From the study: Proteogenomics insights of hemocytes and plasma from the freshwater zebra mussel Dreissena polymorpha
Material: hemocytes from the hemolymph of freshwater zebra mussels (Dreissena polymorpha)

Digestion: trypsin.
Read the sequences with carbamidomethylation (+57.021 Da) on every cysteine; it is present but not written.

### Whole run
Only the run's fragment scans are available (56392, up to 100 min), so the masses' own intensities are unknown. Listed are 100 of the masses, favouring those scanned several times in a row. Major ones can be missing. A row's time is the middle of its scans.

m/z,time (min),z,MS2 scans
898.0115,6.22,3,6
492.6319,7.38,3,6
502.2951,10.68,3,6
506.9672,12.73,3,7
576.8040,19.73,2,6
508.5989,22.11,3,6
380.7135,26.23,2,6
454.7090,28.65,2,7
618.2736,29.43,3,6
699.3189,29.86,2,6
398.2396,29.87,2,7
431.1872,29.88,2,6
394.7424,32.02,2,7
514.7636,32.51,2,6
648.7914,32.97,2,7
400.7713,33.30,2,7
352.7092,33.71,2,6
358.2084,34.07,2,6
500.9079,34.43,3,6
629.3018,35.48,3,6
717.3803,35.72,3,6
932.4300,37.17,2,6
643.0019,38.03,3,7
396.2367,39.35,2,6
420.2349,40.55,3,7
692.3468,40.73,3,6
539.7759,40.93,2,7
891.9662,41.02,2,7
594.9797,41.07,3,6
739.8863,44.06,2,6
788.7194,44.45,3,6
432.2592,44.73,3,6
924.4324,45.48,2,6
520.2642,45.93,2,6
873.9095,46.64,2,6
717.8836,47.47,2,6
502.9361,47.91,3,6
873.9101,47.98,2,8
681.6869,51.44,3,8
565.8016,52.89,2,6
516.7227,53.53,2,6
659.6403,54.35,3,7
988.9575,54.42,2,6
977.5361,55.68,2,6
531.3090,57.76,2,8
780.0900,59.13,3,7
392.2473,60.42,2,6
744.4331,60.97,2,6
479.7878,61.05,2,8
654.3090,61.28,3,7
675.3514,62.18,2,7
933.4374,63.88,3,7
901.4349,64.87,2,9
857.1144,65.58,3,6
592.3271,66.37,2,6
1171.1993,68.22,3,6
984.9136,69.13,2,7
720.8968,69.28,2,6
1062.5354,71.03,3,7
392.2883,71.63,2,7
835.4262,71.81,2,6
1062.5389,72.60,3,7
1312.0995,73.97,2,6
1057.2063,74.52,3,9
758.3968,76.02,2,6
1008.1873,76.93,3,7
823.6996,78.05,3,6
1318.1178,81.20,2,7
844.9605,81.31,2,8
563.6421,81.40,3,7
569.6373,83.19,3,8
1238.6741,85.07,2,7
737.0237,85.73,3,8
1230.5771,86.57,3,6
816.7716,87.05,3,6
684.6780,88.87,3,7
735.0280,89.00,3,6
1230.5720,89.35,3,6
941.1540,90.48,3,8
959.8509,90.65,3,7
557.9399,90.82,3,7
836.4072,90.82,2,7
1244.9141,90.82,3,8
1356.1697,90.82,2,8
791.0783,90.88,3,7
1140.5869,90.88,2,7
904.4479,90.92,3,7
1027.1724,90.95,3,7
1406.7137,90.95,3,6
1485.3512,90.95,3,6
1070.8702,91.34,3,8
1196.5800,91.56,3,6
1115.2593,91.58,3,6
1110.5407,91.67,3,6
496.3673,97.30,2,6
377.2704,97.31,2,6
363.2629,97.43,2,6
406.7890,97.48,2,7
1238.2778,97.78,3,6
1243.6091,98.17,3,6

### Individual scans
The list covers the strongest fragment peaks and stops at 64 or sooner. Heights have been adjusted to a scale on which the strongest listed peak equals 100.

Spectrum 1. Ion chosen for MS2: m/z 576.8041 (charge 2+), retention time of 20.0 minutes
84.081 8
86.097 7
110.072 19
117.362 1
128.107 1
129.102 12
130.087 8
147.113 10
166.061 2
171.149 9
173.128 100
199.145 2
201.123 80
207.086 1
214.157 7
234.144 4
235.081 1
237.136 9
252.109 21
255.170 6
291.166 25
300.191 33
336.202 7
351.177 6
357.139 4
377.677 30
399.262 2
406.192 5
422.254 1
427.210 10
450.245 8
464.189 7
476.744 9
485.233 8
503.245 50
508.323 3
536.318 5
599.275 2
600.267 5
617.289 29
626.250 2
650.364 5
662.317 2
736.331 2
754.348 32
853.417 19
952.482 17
Hits:
- SIVVHNPDGSK [99%]
From: Superoxide dismutase copper/zinc binding domain-containing protein (DPMN_117744, A0A9D4JL19)
Matched peaks:
84.081 8 imm. K-17
86.097 7 imm. L/I
110.072 19 imm. H
117.362 1 ?
128.107 1 ?
129.102 12 y1-18
130.087 8 y1-17
147.113 10 y1
166.061 2 ?
171.149 9 internal-VV-28
173.128 100 a2
199.145 2 internal-VV
201.123 80 b2
207.086 1 ?
214.157 7 ?
234.144 4 y2
235.081 1 ?
237.136 9 internal-VH
252.109 21 internal-HN
255.170 6 ?
291.166 25 y3
300.191 33 b3
336.202 7 internal-VVH
351.177 6 internal-VHN
357.139 4 internal-PDGS
377.677 30 y7^2
399.262 2 b4
406.192 5 y4
422.254 1 ?
427.210 10 y8^2
450.245 8 internal-VVHN
464.189 7 internal-HNPD
476.744 9 y9^2
485.233 8 y5-18
503.245 50 y5
508.323 3 a5
536.318 5 b5
599.275 2 y6-18
600.267 5 y6-17
617.289 29 y6
626.250 2 ?
650.364 5 b6
662.317 2 ?
736.331 2 y7-18
754.348 32 y7
853.417 19 y8
952.482 17 y9

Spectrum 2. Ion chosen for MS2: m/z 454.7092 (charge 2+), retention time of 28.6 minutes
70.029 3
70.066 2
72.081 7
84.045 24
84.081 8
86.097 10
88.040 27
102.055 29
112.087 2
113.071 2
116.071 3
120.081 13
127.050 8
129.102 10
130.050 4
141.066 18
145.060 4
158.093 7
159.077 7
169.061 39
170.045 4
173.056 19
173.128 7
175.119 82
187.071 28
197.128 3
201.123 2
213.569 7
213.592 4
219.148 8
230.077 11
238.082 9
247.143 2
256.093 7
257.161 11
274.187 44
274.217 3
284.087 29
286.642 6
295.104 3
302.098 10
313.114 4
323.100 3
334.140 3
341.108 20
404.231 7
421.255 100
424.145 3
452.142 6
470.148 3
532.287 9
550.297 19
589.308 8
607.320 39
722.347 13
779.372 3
Hits:
- EGDGEFVR [99%]
From: phosphoenolpyruvate carboxykinase (GTP) (DPMN_174514, A0A9D4E6I1)
Matched peaks:
70.029 3 ?
70.066 2 ?
72.081 7 imm. V
84.045 24 imm. E-18
84.081 8 ?
86.097 10 ?
88.040 27 imm. D
102.055 29 a1
112.087 2 imm. R-17
113.071 2 ?
116.071 3 ?
120.081 13 imm. F
127.050 8 ?
129.102 10 ?
130.050 4 ?
141.066 18 ?
145.060 4 internal-GD-28
158.093 7 y1-17
159.077 7 a2
169.061 39 b2-18
170.045 4 ?
173.056 19 internal-GD
173.128 7 ?
175.119 82 y1
187.071 28 b2
197.128 3 ?
201.123 2 ?
213.569 7 ?
213.592 4 ?
219.148 8 internal-FV-28
230.077 11 internal-GDG
238.082 9 ?
247.143 2 internal-FV
256.093 7 ?
257.161 11 y2-17
274.187 44 y2
274.217 3 ?
284.087 29 b3-18
286.642 6 ?
295.104 3 ?
302.098 10 b3
313.114 4 ?
323.100 3 ?
334.140 3 internal-GEF
341.108 20 b4-18
404.231 7 y3-17
421.255 100 y3
424.145 3 ?
452.142 6 ?
470.148 3 b5-18
532.287 9 y4-18
550.297 19 y4
589.308 8 y5-18
607.320 39 y5
722.347 13 y6
779.372 3 y7

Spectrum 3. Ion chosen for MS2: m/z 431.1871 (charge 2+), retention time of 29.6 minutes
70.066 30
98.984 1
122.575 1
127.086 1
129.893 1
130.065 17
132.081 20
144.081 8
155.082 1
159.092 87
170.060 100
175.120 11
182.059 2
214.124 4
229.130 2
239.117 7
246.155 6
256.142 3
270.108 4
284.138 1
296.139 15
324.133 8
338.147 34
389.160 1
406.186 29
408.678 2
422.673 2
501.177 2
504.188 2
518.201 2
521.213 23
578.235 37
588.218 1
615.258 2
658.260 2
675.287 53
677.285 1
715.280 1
Hits:
- WPGDCAR [99%]
From: Uncharacterized protein (DPMN_037637, A0A9D4RQ01)
Matched peaks:
70.066 30 imm. P
98.984 1 ?
122.575 1 ?
127.086 1 internal-PG-28
129.893 1 ?
130.065 17 ?
132.081 20 ?
144.081 8 ?
155.082 1 internal-PG
159.092 87 imm. W
170.060 100 ?
175.120 11 y1
182.059 2 ?
214.124 4 ?
229.130 2 y2-17
239.117 7 ?
246.155 6 y2
256.142 3 a2
270.108 4 internal-PGD
284.138 1 b2
296.139 15 ?
324.133 8 ?
338.147 34 y6^2
389.160 1 y3-17
406.186 29 y3
408.678 2 ?
422.673 2 parent-17^2
501.177 2 internal-PGDCA
504.188 2 y4-17
518.201 2 ?
521.213 23 y4
578.235 37 y5
588.218 1 ?
615.258 2 ?
658.260 2 y6-17
675.287 53 y6
677.285 1 ?
715.280 1 ?

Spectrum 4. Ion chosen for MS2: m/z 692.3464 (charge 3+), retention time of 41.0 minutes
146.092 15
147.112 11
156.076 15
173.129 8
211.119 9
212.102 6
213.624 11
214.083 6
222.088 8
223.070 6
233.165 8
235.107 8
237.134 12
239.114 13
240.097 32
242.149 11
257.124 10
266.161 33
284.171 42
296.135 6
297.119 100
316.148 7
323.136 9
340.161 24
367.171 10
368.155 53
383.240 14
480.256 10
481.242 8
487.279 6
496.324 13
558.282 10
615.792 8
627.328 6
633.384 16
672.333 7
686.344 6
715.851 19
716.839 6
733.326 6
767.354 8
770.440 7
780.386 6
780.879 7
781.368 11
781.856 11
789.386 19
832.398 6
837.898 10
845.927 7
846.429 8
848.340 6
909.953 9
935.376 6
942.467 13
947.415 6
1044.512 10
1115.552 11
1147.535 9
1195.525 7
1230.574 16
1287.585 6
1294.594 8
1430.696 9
Hits:
- QQGALFSLDACNHHLVHK [99%]
From: Uncharacterized protein (DPMN_089093, A0A9D4KVR5)
Matched peaks:
146.092 15 ?
147.112 11 y1
156.076 15 ?
173.129 8 ?
211.119 9 ?
212.102 6 ?
213.624 11 ?
214.083 6 ?
222.088 8 ?
223.070 6 ?
233.165 8 ?
235.107 8 internal-FS
237.134 12 internal-VH
239.114 13 b2-18
240.097 32 b2-17
242.149 11 internal-GAL
257.124 10 b2
266.161 33 y2-18
284.171 42 y2
296.135 6 b3-18
297.119 100 b3-17
316.148 7 internal-SLD
323.136 9 ?
340.161 24 ?
367.171 10 b4-18
368.155 53 b4-17
383.240 14 y3
480.256 10 b5-18
481.242 8 b5-17
487.279 6 internal-HHLV
496.324 13 y4
558.282 10 y9^2
615.792 8 y10^2
627.328 6 b6-18
633.384 16 y5
672.333 7 y11^2
686.344 6 parent-18^3
715.851 19 y12^2
716.839 6 ?
733.326 6 ?
767.354 8 ?
770.440 7 y6
780.386 6 y13-18^2
780.879 7 ?
781.368 11 ?
781.856 11 ?
789.386 19 y13^2
832.398 6 ?
837.898 10 b15-18^2
845.927 7 y14^2
846.429 8 y14^2 isotope
848.340 6 ?
909.953 9 y16^2
935.376 6 ?
942.467 13 b9-18
947.415 6 ?
1044.512 10 y8
1115.552 11 y9
1147.535 9 ?
1195.525 7 ?
1230.574 16 y10
1287.585 6 b12-18
1294.594 8 ?
1430.696 9 y12

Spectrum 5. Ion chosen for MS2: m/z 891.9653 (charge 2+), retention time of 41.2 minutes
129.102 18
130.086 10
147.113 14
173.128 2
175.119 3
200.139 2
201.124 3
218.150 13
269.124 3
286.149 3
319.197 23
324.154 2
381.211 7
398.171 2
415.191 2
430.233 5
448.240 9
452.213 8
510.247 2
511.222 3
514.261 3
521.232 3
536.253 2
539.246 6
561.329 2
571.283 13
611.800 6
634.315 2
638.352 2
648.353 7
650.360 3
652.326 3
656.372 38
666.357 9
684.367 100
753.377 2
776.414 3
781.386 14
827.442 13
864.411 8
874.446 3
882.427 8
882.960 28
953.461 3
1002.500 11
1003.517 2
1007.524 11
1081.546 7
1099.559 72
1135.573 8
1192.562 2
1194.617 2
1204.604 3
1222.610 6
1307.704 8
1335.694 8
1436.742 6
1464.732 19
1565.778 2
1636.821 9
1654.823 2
Hits:
- EREVGIPPEQSLETAK [99%]
From: Actin-related protein 3 (DPMN_061012, A0A9D4C722)
Matched peaks:
129.102 18 y1-18
130.086 10 y1-17
147.113 14 y1
173.128 2 ?
175.119 3 ?
200.139 2 y2-18
201.124 3 y2-17
218.150 13 y2
269.124 3 b2-17
286.149 3 b2
319.197 23 y3
324.154 2 internal-PPE
381.211 7 ?
398.171 2 b3-17
415.191 2 b3
430.233 5 y4-18
448.240 9 y4
452.213 8 internal-PPEQ
510.247 2 ?
511.222 3 ?
514.261 3 b4
521.232 3 ?
536.253 2 ?
539.246 6 internal-PPEQS
561.329 2 y5
571.283 13 b5
611.800 6 b11^2
634.315 2 ?
638.352 2 ?
648.353 7 y6
650.360 3 ?
652.326 3 internal-PPEQSL
656.372 38 a6
666.357 9 b6-18
684.367 100 b6
753.377 2 ?
776.414 3 y7
781.386 14 ?
827.442 13 y15^2
864.411 8 ?
874.446 3 ?
882.427 8 ?
882.960 28 parent-18^2
953.461 3 ?
1002.500 11 y9
1003.517 2 ?
1007.524 11 b9
1081.546 7 y10-18
1099.559 72 y10
1135.573 8 b10
1192.562 2 ?
1194.617 2 a11
1204.604 3 b11-18
1222.610 6 b11
1307.704 8 ?
1335.694 8 b12
1436.742 6 a13
1464.732 19 b13
1565.778 2 b14
1636.821 9 b15
1654.823 2 ?

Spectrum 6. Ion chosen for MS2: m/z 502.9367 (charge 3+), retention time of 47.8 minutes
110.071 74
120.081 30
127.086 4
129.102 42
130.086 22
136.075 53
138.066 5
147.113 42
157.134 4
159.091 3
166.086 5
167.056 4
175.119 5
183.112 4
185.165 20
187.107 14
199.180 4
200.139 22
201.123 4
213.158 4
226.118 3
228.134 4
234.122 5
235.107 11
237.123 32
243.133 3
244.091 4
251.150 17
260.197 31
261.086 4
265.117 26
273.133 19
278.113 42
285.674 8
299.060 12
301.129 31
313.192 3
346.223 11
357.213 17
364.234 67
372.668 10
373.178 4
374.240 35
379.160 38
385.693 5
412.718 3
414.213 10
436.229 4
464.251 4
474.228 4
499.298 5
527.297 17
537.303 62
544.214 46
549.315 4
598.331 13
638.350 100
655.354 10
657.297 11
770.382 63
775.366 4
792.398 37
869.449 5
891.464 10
Hits:
- LLHYAGDVTYNIK [98%]
From: Uncharacterized protein (DPMN_013757, A0A9D4S3Y4)
Matched peaks:
110.071 74 imm. H
120.081 30 ?
127.086 4 ?
129.102 42 y1-18
130.086 22 y1-17
136.075 53 imm. Y
138.066 5 ?
147.113 42 y1
157.134 4 ?
159.091 3 ?
166.086 5 ?
167.056 4 ?
175.119 5 ?
183.112 4 internal-VT-18
185.165 20 ?
187.107 14 ?
199.180 4 a2
200.139 22 internal-NI-28
201.123 4 internal-VT
213.158 4 ?
226.118 3 ?
228.134 4 internal-NI
234.122 5 ?
235.107 11 internal-YA
237.123 32 internal-TY-28
243.133 3 ?
244.091 4 internal-AGD
251.150 17 internal-LH
260.197 31 y2
261.086 4 ?
265.117 26 internal-TY
273.133 19 internal-HY-28
278.113 42 internal-YN
285.674 8 ?
299.060 12 ?
301.129 31 internal-HY
313.192 3 ?
346.223 11 b3-18
357.213 17 y3-17
364.234 67 b3
372.668 10 ?
373.178 4 ?
374.240 35 y3
379.160 38 internal-TYN
385.693 5 b7^2
412.718 3 ?
414.213 10 internal-LHY
436.229 4 ?
464.251 4 ?
474.228 4 ?
499.298 5 a4
527.297 17 b4
537.303 62 y4
544.214 46 ?
549.315 4 ?
598.331 13 b5
638.350 100 y5
655.354 10 b6
657.297 11 ?
770.382 63 b7
775.366 4 ?
792.398 37 ?
869.449 5 b8
891.464 10 y8-18

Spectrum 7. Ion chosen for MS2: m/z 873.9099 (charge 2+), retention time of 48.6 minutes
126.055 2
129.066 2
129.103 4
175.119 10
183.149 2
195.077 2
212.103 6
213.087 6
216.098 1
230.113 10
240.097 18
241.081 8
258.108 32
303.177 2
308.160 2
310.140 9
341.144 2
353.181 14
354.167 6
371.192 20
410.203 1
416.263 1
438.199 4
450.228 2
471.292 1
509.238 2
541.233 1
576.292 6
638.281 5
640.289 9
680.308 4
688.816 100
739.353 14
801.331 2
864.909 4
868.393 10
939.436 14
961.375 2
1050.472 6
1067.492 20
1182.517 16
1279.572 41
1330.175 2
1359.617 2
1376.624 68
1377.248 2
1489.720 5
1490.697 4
Hits:
- QELPPDQAEYCIQR [99%]
From: F-actin cross-linking protein (DPMN_090261, A0A9D4KXE1)
Matched peaks:
126.055 2 ?
129.066 2 ?
129.103 4 ?
175.119 10 y1
183.149 2 ?
195.077 2 ?
212.103 6 ?
213.087 6 internal-PD
216.098 1 ?
230.113 10 a2
240.097 18 b2-18
241.081 8 b2-17
258.108 32 b2
303.177 2 y2
308.160 2 ?
310.140 9 internal-PPD
341.144 2 internal-PDQ
353.181 14 b3-18
354.167 6 b3-17
371.192 20 b3
410.203 1 ?
416.263 1 y3
438.199 4 internal-PPDQ
450.228 2 ?
471.292 1 ?
509.238 2 internal-PPDQA
541.233 1 ?
576.292 6 y4
638.281 5 internal-PPDQAE
640.289 9 y10^2
680.308 4 y11-17^2
688.816 100 y11^2
739.353 14 y5
801.331 2 ?
864.909 4 parent-18^2
868.393 10 y6
939.436 14 y7
961.375 2 ?
1050.472 6 y8-17
1067.492 20 y8
1182.517 16 y9
1279.572 41 y10
1330.175 2 ?
1359.617 2 ?
1376.624 68 y11
1377.248 2 ?
1489.720 5 y12
1490.697 4 ?

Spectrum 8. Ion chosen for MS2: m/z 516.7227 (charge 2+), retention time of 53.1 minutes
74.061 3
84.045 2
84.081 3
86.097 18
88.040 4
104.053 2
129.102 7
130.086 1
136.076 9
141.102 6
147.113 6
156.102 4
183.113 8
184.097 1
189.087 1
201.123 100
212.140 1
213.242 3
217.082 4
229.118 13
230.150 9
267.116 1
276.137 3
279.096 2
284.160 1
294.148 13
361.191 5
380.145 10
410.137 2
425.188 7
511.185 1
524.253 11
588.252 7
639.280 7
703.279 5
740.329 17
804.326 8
Hits:
- DLTDYMM(+15.99)K [98%]
From: Actin (DPMN_090958, A0A9D4QYS5)
Matched peaks:
74.061 3 imm. T
84.045 2 ?
84.081 3 imm. K-17
86.097 18 imm. L/I
88.040 4 a1
104.053 2 imm. M
129.102 7 y1-18
130.086 1 y1-17
136.076 9 imm. Y
141.102 6 ?
147.113 6 y1
156.102 4 ?
183.113 8 ?
184.097 1 ?
189.087 1 internal-TD-28
201.123 100 a2
212.140 1 ?
213.242 3 ?
217.082 4 internal-TD
229.118 13 b2
230.150 9 y2-64
267.116 1 ?
276.137 3 y2-18
279.096 2 internal-DY
284.160 1 ?
294.148 13 y2
361.191 5 y3-64
380.145 10 internal-TDY
410.137 2 internal-DYM
425.188 7 y3
511.185 1 internal-TDYM
524.253 11 y4-64
588.252 7 y4
639.280 7 y5-64
703.279 5 y5
740.329 17 y6-64
804.326 8 y6

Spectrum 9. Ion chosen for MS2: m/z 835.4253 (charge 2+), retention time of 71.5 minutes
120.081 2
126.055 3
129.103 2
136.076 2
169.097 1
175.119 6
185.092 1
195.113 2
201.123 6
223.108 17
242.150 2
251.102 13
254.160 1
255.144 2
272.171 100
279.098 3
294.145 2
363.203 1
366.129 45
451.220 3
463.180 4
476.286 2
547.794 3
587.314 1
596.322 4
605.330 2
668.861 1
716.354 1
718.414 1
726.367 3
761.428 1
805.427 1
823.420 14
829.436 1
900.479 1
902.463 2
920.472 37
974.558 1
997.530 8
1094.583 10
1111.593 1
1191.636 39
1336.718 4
Hits:
- SYDIPPPALELSDPR [99%]
From: Phosphoglycerate mutase (DPMN_164016, A0A9D4ESX3)
Matched peaks:
120.081 2 ?
126.055 3 ?
129.103 2 ?
136.076 2 imm. Y
169.097 1 internal-PA
175.119 6 y1
185.092 1 ?
195.113 2 internal-PP
201.123 6 internal-LS
223.108 17 a2
242.150 2 ?
251.102 13 b2
254.160 1 y2-18
255.144 2 y2-17
272.171 100 y2
279.098 3 internal-YD
294.145 2 ?
363.203 1 internal-PPPA
366.129 45 b3
451.220 3 ?
463.180 4 ?
476.286 2 internal-PPPAL
547.794 3 y10^2
587.314 1 y5
596.322 4 y11^2
605.330 2 internal-PPPALE
668.861 1 ?
716.354 1 y6
718.414 1 ?
726.367 3 ?
761.428 1 ?
805.427 1 ?
823.420 14 ?
829.436 1 y7
900.479 1 y8
902.463 2 ?
920.472 37 ?
974.558 1 ?
997.530 8 y9
1094.583 10 y10
1111.593 1 ?
1191.636 39 y11
1336.718 4 ?

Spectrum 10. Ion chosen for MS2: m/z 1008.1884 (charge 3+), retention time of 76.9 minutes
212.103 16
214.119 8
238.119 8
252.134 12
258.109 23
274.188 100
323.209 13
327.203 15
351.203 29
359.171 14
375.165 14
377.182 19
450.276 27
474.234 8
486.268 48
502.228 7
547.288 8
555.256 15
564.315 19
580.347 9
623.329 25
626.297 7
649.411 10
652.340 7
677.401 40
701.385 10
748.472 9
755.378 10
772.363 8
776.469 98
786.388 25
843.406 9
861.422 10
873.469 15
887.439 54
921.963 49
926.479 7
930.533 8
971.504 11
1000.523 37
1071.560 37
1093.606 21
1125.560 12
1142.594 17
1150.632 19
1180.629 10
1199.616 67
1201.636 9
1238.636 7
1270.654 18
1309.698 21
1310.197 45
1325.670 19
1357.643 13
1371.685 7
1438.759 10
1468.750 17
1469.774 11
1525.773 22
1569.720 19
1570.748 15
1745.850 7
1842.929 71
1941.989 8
Hits:
- EAGFPPGVVNIVPGYGPTAGAAITYHPDVR [99%]
From: Omega-crystallin (DPMN_143512, A0A9D4GGH5)
Matched peaks:
212.103 16 ?
214.119 8 internal-VN
238.119 8 ?
252.134 12 internal-PPG
258.109 23 b3
274.188 100 y2
323.209 13 ?
327.203 15 internal-VNI
351.203 29 internal-PPGV
359.171 14 ?
375.165 14 internal-PGYG
377.182 19 ?
450.276 27 ?
474.234 8 a5
486.268 48 y4
502.228 7 b5
547.288 8 ?
555.256 15 ?
564.315 19 internal-PPGVVN
580.347 9 internal-PGVVNI
623.329 25 y5
626.297 7 ?
649.411 10 ?
652.340 7 ?
677.401 40 ?
701.385 10 ?
748.472 9 ?
755.378 10 b8
772.363 8 ?
776.469 98 ?
786.388 25 y6
843.406 9 ?
861.422 10 ?
873.469 15 ?
887.439 54 y7
921.963 49 y18^2
926.479 7 ?
930.533 8 ?
971.504 11 y19^2
1000.523 37 y8
1071.560 37 y9
1093.606 21 ?
1125.560 12 y10-17
1142.594 17 y10
1150.632 19 ?
1180.629 10 b12
1199.616 67 y11
1201.636 9 ?
1238.636 7 ?
1270.654 18 y12
1309.698 21 y26^2
1310.197 45 y26^2 isotope
1325.670 19 ?
1357.643 13 ?
1371.685 7 y13
1438.759 10 y29-17^2
1468.750 17 y14
1469.774 11 ?
1525.773 22 y15
1569.720 19 ?
1570.748 15 ?
1745.850 7 y17
1842.929 71 y18
1941.989 8 y19

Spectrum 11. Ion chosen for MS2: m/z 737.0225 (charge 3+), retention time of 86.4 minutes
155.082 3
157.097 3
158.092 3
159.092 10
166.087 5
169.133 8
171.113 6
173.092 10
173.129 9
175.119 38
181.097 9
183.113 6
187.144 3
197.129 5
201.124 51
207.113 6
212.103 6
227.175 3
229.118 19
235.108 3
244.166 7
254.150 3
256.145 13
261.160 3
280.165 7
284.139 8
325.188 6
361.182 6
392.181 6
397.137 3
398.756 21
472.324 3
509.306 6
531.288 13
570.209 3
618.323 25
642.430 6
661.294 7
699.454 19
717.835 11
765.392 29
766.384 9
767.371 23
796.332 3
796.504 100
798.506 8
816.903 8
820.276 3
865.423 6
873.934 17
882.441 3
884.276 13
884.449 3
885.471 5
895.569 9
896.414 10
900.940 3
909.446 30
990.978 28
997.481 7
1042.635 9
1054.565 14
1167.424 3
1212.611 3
Hits:
- VGECM(+15.99)CMPWFVPGGLLALR [50%]
- VGECMCM(+15.99)PWFVPGGLLALR [45%]
From: Cornifelin (DPMN_054661, A0A9D4CPW3)
Matched peaks for the first candidate:
155.082 3 ?
157.097 3 b2
158.092 3 y1-17
159.092 10 imm. W
166.087 5 ?
169.133 8 ?
171.113 6 ?
173.092 10 ?
173.129 9 ?
175.119 38 y1
181.097 9 ?
183.113 6 ?
187.144 3 ?
197.129 5 ?
201.124 51 ?
207.113 6 ?
212.103 6 internal-PGG
227.175 3 ?
229.118 19 ?
235.108 3 ?
244.166 7 ?
254.150 3 internal-VPG
256.145 13 ?
261.160 3 ?
280.165 7 ?
284.139 8 ?
325.188 6 internal-PGGL
361.182 6 ?
392.181 6 ?
397.137 3 ?
398.756 21 y8^2
472.324 3 y4
509.306 6 internal-PGGLLA
531.288 13 ?
570.209 3 ?
618.323 25 ?
642.430 6 y6
661.294 7 ?
699.454 19 y7
717.835 11 ?
765.392 29 ?
766.384 9 ?
767.371 23 ?
796.332 3 ?
796.504 100 y8
798.506 8 ?
816.903 8 ?
820.276 3 b7-64
865.423 6 ?
873.934 17 y15-17^2
882.441 3 y15^2
884.276 13 b7
884.449 3 ?
885.471 5 ?
895.569 9 y9
896.414 10 ?
900.940 3 ?
909.446 30 ?
990.978 28 ?
997.481 7 ?
1042.635 9 y10
1054.565 14 ?
1167.424 3 ?
1212.611 3 ?

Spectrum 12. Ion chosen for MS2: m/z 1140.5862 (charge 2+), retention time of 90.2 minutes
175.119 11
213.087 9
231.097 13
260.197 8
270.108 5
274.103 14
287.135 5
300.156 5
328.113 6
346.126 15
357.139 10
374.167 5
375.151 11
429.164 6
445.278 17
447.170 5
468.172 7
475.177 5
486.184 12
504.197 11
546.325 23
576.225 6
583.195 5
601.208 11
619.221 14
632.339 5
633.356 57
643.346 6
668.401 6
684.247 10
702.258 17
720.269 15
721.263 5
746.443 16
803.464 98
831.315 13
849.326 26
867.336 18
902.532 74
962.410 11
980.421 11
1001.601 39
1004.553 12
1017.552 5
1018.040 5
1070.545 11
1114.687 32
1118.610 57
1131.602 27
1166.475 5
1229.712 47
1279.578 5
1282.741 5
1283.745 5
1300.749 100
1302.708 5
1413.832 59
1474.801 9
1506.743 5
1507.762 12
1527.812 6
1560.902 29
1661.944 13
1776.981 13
Hits:
- SGETEDTFIADLVVGLSTGQIK [99%]
From: Enolase (DPMN_159151, A0A9D4IQG2)
Matched peaks:
175.119 11 ?
213.087 9 internal-ET-18
231.097 13 internal-ET
260.197 8 y2
270.108 5 ?
274.103 14 b3
287.135 5 internal-TGQ
300.156 5 internal-IAD
328.113 6 internal-TED-18
346.126 15 internal-TED
357.139 10 b4-18
374.167 5 internal-STGQ
375.151 11 b4
429.164 6 ?
445.278 17 y4
447.170 5 internal-TEDT
468.172 7 ?
475.177 5 ?
486.184 12 b5-18
504.197 11 b5
546.325 23 y5
576.225 6 ?
583.195 5 ?
601.208 11 b6-18
619.221 14 b6
632.339 5 ?
633.356 57 y6
643.346 6 ?
668.401 6 ?
684.247 10 ?
702.258 17 b7-18
720.269 15 b7
721.263 5 ?
746.443 16 y7
803.464 98 y8
831.315 13 ?
849.326 26 b8-18
867.336 18 b8
902.532 74 y9
962.410 11 b9-18
980.421 11 b9
1001.601 39 y10
1004.553 12 ?
1017.552 5 ?
1018.040 5 ?
1070.545 11 ?
1114.687 32 y11
1118.610 57 ?
1131.602 27 ?
1166.475 5 ?
1229.712 47 y12
1279.578 5 b12
1282.741 5 y13-18
1283.745 5 y13-18 isotope
1300.749 100 y13
1302.708 5 ?
1413.832 59 y14
1474.801 9 ?
1506.743 5 ?
1507.762 12 ?
1527.812 6 ?
1560.902 29 y15
1661.944 13 y16
1776.981 13 y17

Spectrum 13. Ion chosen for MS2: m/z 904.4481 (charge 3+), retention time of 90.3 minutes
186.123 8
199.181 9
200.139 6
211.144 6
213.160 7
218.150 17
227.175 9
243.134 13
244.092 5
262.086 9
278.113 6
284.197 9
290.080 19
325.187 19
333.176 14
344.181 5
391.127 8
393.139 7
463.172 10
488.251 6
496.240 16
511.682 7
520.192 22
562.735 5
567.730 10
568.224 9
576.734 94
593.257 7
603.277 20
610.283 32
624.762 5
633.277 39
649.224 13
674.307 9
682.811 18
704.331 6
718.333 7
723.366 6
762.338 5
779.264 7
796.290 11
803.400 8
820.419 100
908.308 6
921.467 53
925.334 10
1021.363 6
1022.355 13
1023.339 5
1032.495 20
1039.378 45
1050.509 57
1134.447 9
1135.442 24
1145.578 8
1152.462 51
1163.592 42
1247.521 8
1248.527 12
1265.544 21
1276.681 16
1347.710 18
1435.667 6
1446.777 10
Hits:
- CETSGNFENLLVALLETPINYDAK [99%]
From: Annexin (DPMN_098065, A0A9D4R6A9)
Matched peaks:
186.123 8 ?
199.181 9 internal-LL-28
200.139 6 y2-18
211.144 6 internal-PI
213.160 7 internal-LV
218.150 17 y2
227.175 9 internal-LL
243.134 13 internal-LE
244.092 5 internal-EN
262.086 9 a2
278.113 6 internal-NY
284.197 9 internal-LVA
290.080 19 b2
325.187 19 internal-PIN
333.176 14 y3
344.181 5 internal-LET
391.127 8 b3
393.139 7 internal-NYD
463.172 10 ?
488.251 6 internal-PINY
496.240 16 y4
511.682 7 ?
520.192 22 ?
562.735 5 ?
567.730 10 ?
568.224 9 ?
576.734 94 ?
593.257 7 y5-17
603.277 20 internal-PINYD
610.283 32 y5
624.762 5 ?
633.277 39 ?
649.224 13 b6
674.307 9 ?
682.811 18 ?
704.331 6 ?
718.333 7 ?
723.366 6 y6
762.338 5 ?
779.264 7 b7-17
796.290 11 b7
803.400 8 y7-17
820.419 100 y7
908.308 6 b8-17
921.467 53 y8
925.334 10 b8
1021.363 6 b9-18
1022.355 13 b9-17
1023.339 5 ?
1032.495 20 y9-18
1039.378 45 b9
1050.509 57 y9
1134.447 9 b10-18
1135.442 24 b10-17
1145.578 8 y10-18
1152.462 51 b10
1163.592 42 y10
1247.521 8 ?
1248.527 12 b11-17
1265.544 21 b11
1276.681 16 y11
1347.710 18 y12
1435.667 6 ?
1446.777 10 y13

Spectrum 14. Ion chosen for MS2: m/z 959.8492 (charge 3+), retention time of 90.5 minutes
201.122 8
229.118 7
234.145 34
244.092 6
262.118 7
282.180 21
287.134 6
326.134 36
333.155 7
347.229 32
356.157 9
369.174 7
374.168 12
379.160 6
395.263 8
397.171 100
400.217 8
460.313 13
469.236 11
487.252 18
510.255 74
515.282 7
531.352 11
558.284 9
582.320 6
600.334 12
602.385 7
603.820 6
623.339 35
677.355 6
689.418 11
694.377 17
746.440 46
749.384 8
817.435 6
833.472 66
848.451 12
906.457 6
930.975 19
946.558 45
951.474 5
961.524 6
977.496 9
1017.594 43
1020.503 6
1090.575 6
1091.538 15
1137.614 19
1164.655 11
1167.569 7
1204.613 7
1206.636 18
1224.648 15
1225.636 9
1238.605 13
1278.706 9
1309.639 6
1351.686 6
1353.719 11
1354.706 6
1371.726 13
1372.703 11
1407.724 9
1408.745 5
Hits:
- (+42.01)-GEPALIASDKISFVENFALSGSAAIISK [99%]
From: ADP/ATP translocase (DPMN_023716, A0A9D4RBM8)
Matched peaks:
201.122 8 internal-IS
229.118 7 internal-VE
234.145 34 y2
244.092 6 internal-EN
262.118 7 internal-NF
282.180 21 internal-PAL
287.134 6 internal-GSAA
326.134 36 b3
333.155 7 internal-NFA
347.229 32 y3
356.157 9 ?
369.174 7 a4
374.168 12 ?
379.160 6 b4-18
395.263 8 internal-PALI
397.171 100 b4
400.217 8 ?
460.313 13 y4
469.236 11 ?
487.252 18 ?
510.255 74 b5
515.282 7 ?
531.352 11 y5
558.284 9 ?
582.320 6 ?
600.334 12 ?
602.385 7 y6
603.820 6 b12-18^2
623.339 35 b6
677.355 6 b13-18^2
689.418 11 y7
694.377 17 b7
746.440 46 y8
749.384 8 ?
817.435 6 ?
833.472 66 y9
848.451 12 ?
906.457 6 ?
930.975 19 b17^2
946.558 45 y10
951.474 5 ?
961.524 6 ?
977.496 9 ?
1017.594 43 y11
1020.503 6 ?
1090.575 6 ?
1091.538 15 ?
1137.614 19 b11
1164.655 11 y12
1167.569 7 ?
1204.613 7 ?
1206.636 18 b12-18
1224.648 15 b12
1225.636 9 ?
1238.605 13 ?
1278.706 9 y13
1309.639 6 ?
1351.686 6 ?
1353.719 11 ?
1354.706 6 ?
1371.726 13 b13
1372.703 11 ?
1407.724 9 ?
1408.745 5 ?

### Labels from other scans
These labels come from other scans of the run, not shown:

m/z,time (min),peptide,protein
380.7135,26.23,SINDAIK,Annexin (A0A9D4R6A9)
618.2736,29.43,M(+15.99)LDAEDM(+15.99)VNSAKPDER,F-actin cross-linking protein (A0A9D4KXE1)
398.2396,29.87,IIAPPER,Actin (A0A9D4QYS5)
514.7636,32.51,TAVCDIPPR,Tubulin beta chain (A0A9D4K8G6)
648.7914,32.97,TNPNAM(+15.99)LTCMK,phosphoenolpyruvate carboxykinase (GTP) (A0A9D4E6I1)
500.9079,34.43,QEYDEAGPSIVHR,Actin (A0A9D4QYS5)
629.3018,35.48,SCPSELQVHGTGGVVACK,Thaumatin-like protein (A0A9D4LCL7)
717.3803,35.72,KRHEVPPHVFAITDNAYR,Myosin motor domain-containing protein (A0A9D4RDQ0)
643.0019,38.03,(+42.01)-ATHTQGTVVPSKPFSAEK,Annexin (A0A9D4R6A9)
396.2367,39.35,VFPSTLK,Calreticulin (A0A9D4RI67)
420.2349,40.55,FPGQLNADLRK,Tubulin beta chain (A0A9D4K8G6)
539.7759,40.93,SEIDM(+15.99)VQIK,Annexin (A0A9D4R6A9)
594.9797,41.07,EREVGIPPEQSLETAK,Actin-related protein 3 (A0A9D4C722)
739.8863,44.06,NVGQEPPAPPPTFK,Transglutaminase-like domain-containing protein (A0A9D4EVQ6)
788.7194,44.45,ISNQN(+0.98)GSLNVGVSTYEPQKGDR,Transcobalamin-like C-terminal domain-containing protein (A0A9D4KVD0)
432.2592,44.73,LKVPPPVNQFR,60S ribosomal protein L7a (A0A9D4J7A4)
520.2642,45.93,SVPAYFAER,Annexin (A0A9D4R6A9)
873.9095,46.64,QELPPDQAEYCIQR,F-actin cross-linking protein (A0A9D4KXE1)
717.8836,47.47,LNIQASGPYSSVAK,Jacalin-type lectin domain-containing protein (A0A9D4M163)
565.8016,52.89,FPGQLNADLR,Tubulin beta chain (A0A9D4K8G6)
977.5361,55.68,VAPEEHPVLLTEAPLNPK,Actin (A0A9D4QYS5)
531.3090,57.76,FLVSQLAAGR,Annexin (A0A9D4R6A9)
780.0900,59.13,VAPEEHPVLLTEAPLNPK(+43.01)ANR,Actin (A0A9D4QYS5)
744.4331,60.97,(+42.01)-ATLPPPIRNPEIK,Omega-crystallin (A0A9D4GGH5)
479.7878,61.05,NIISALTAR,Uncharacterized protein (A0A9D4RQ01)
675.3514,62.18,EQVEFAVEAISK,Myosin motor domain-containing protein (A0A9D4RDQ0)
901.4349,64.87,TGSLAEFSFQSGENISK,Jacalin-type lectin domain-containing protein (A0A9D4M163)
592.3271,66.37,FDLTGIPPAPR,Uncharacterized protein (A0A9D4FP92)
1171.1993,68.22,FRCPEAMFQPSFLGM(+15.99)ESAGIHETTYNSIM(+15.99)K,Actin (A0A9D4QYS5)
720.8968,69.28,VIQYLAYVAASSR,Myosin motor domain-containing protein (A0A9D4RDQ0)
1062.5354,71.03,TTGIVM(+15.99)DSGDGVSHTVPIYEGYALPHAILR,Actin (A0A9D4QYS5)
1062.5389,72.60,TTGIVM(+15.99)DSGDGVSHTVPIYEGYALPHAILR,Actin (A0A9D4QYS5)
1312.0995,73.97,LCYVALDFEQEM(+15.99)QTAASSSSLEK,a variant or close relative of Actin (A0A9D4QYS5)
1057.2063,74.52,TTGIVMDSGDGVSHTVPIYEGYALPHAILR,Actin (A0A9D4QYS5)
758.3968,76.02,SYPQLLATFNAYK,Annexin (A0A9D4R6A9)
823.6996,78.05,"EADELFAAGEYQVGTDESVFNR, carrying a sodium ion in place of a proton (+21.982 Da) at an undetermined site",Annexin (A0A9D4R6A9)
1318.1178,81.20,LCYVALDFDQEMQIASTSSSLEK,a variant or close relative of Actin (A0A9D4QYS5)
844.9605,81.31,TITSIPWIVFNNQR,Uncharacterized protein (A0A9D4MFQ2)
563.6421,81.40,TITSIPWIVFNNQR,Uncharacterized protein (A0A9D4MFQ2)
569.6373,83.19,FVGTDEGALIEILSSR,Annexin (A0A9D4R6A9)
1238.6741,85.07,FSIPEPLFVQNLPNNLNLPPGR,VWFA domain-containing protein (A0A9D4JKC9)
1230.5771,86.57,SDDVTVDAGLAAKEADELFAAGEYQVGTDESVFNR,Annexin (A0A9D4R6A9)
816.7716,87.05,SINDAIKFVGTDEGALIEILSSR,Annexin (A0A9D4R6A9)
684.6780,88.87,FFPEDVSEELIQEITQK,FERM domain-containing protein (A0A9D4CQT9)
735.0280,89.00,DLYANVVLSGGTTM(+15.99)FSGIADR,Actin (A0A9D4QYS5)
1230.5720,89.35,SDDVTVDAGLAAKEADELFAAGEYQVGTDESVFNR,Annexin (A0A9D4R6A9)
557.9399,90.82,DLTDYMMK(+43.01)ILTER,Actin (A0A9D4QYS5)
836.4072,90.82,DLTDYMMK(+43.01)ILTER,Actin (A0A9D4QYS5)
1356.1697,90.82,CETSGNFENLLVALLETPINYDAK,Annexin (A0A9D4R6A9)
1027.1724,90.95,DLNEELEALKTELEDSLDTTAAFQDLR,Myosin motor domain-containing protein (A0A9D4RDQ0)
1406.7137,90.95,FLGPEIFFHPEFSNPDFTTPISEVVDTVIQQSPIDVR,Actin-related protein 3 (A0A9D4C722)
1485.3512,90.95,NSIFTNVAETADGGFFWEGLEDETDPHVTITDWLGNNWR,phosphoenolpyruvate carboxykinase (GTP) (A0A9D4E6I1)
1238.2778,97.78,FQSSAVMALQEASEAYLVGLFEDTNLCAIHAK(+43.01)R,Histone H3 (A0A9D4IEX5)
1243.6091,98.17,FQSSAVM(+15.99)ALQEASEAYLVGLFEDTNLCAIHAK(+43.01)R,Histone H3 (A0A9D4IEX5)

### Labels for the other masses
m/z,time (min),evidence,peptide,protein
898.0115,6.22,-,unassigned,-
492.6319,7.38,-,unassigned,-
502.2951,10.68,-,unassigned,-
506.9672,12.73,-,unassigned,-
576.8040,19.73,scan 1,SIVVHNPDGSK,Superoxide dismutase copper/zinc binding domain-containing protein (A0A9D4JL19)
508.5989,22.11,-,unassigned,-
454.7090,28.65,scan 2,EGDGEFVR,phosphoenolpyruvate carboxykinase (GTP) (A0A9D4E6I1)
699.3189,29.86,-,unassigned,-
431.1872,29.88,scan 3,WPGDCAR,Uncharacterized protein (A0A9D4RQ01)
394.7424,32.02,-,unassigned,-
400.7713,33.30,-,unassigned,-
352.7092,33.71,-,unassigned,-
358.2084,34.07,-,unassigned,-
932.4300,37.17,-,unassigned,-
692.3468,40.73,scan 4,QQGALFSLDACNHHLVHK,Uncharacterized protein (A0A9D4KVR5)
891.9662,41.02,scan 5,EREVGIPPEQSLETAK,Actin-related protein 3 (A0A9D4C722)
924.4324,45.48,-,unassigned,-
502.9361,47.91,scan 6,LLHYAGDVTYNIK,Uncharacterized protein (A0A9D4S3Y4)
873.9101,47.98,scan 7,QELPPDQAEYCIQR,F-actin cross-linking protein (A0A9D4KXE1)
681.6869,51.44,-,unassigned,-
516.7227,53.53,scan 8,DLTDYMM(+15.99)K,Actin (A0A9D4QYS5)
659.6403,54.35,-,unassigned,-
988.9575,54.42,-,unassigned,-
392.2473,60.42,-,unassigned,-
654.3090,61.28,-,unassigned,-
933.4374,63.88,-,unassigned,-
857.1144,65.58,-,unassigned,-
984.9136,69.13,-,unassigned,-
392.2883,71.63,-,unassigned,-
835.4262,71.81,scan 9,SYDIPPPALELSDPR,Phosphoglycerate mutase (A0A9D4ESX3)
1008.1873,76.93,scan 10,EAGFPPGVVNIVPGYGPTAGAAITYHPDVR,Omega-crystallin (A0A9D4GGH5)
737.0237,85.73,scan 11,VGECM(+15.99)CMPWFVPGGLLALR (site uncertain),Cornifelin (A0A9D4CPW3)
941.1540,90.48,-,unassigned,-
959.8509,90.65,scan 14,(+42.01)-GEPALIASDKISFVENFALSGSAAIISK,ADP/ATP translocase (A0A9D4RBM8)
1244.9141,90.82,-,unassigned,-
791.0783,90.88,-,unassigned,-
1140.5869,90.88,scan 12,SGETEDTFIADLVVGLSTGQIK,Enolase (A0A9D4IQG2)
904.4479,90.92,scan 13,CETSGNFENLLVALLETPINYDAK,Annexin (A0A9D4R6A9)
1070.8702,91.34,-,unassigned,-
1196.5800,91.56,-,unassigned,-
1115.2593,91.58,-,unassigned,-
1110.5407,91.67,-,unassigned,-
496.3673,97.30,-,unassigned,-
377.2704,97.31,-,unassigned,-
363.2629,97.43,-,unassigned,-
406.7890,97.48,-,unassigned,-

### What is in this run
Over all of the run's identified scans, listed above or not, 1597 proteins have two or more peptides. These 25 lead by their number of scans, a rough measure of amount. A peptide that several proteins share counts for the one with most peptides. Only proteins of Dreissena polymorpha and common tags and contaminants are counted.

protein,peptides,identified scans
"Actin (DPMN_090958, A0A9D4QYS5)",77,1252
"Myosin motor domain-containing protein (DPMN_026642, A0A9D4RDQ0)",262,1133
"Annexin (DPMN_098065, A0A9D4R6A9)",55,761
"phosphoenolpyruvate carboxykinase (GTP) (DPMN_174514, A0A9D4E6I1)",81,411
"Uncharacterized protein (DPMN_118122, A0A9D4JN80)",158,378
"F-actin cross-linking protein (DPMN_090261, A0A9D4KXE1)",97,369
"Alpha-2-macroglobulin (DPMN_107739, A0A9D4K7I7)",88,229
"SH3 domain-containing protein (DPMN_194384, A0A9D3XYY4)",125,204
"Jacalin-type lectin domain-containing protein (DPMN_032081, A0A9D4M163)",36,194
"Tubulin beta chain (DPMN_108111, A0A9D4K8G6)",47,192
"Transglutaminase-like domain-containing protein (DPMN_165243, A0A9D4EVQ6)",69,191
"Ras GTPase-activating-like protein IQGAP1 (DPMN_106592, A0A9D4K591)",77,187
"Histone H3 (DPMN_003385, A0A9D4IEX5)",13,187
"FERM domain-containing protein (DPMN_055454, A0A9D4CQT9)",56,176
"Vinculin (DPMN_012852, A0A9D4N7T8)",77,158
"Enolase (DPMN_159151, A0A9D4IQG2)",38,136
"Omega-crystallin (DPMN_143512, A0A9D4GGH5)",43,133
"Glyceraldehyde-3-phosphate dehydrogenase (DPMN_123012, A0A9D4GTI0)",32,127
"Uncharacterized protein (DPMN_156142, A0A9D4FP92)",45,126
"ATP synthase subunit beta (DPMN_063231, A0A9D4HJY7)",27,123
"Elongation factor 1-alpha (DPMN_070061, A0A9D3Z4Q3)",36,122
"Actin-related protein 3 (DPMN_061012, A0A9D4C722)",29,122
"VWFA domain-containing protein (DPMN_143807, A0A9D4JKC9)",39,119
"Tr-type G domain-containing protein (DPMN_107685, A0A9D4K7C8)",49,118
"Transglutaminase-like domain-containing protein (DPMN_169876, A0A9D4DXB5)",54,115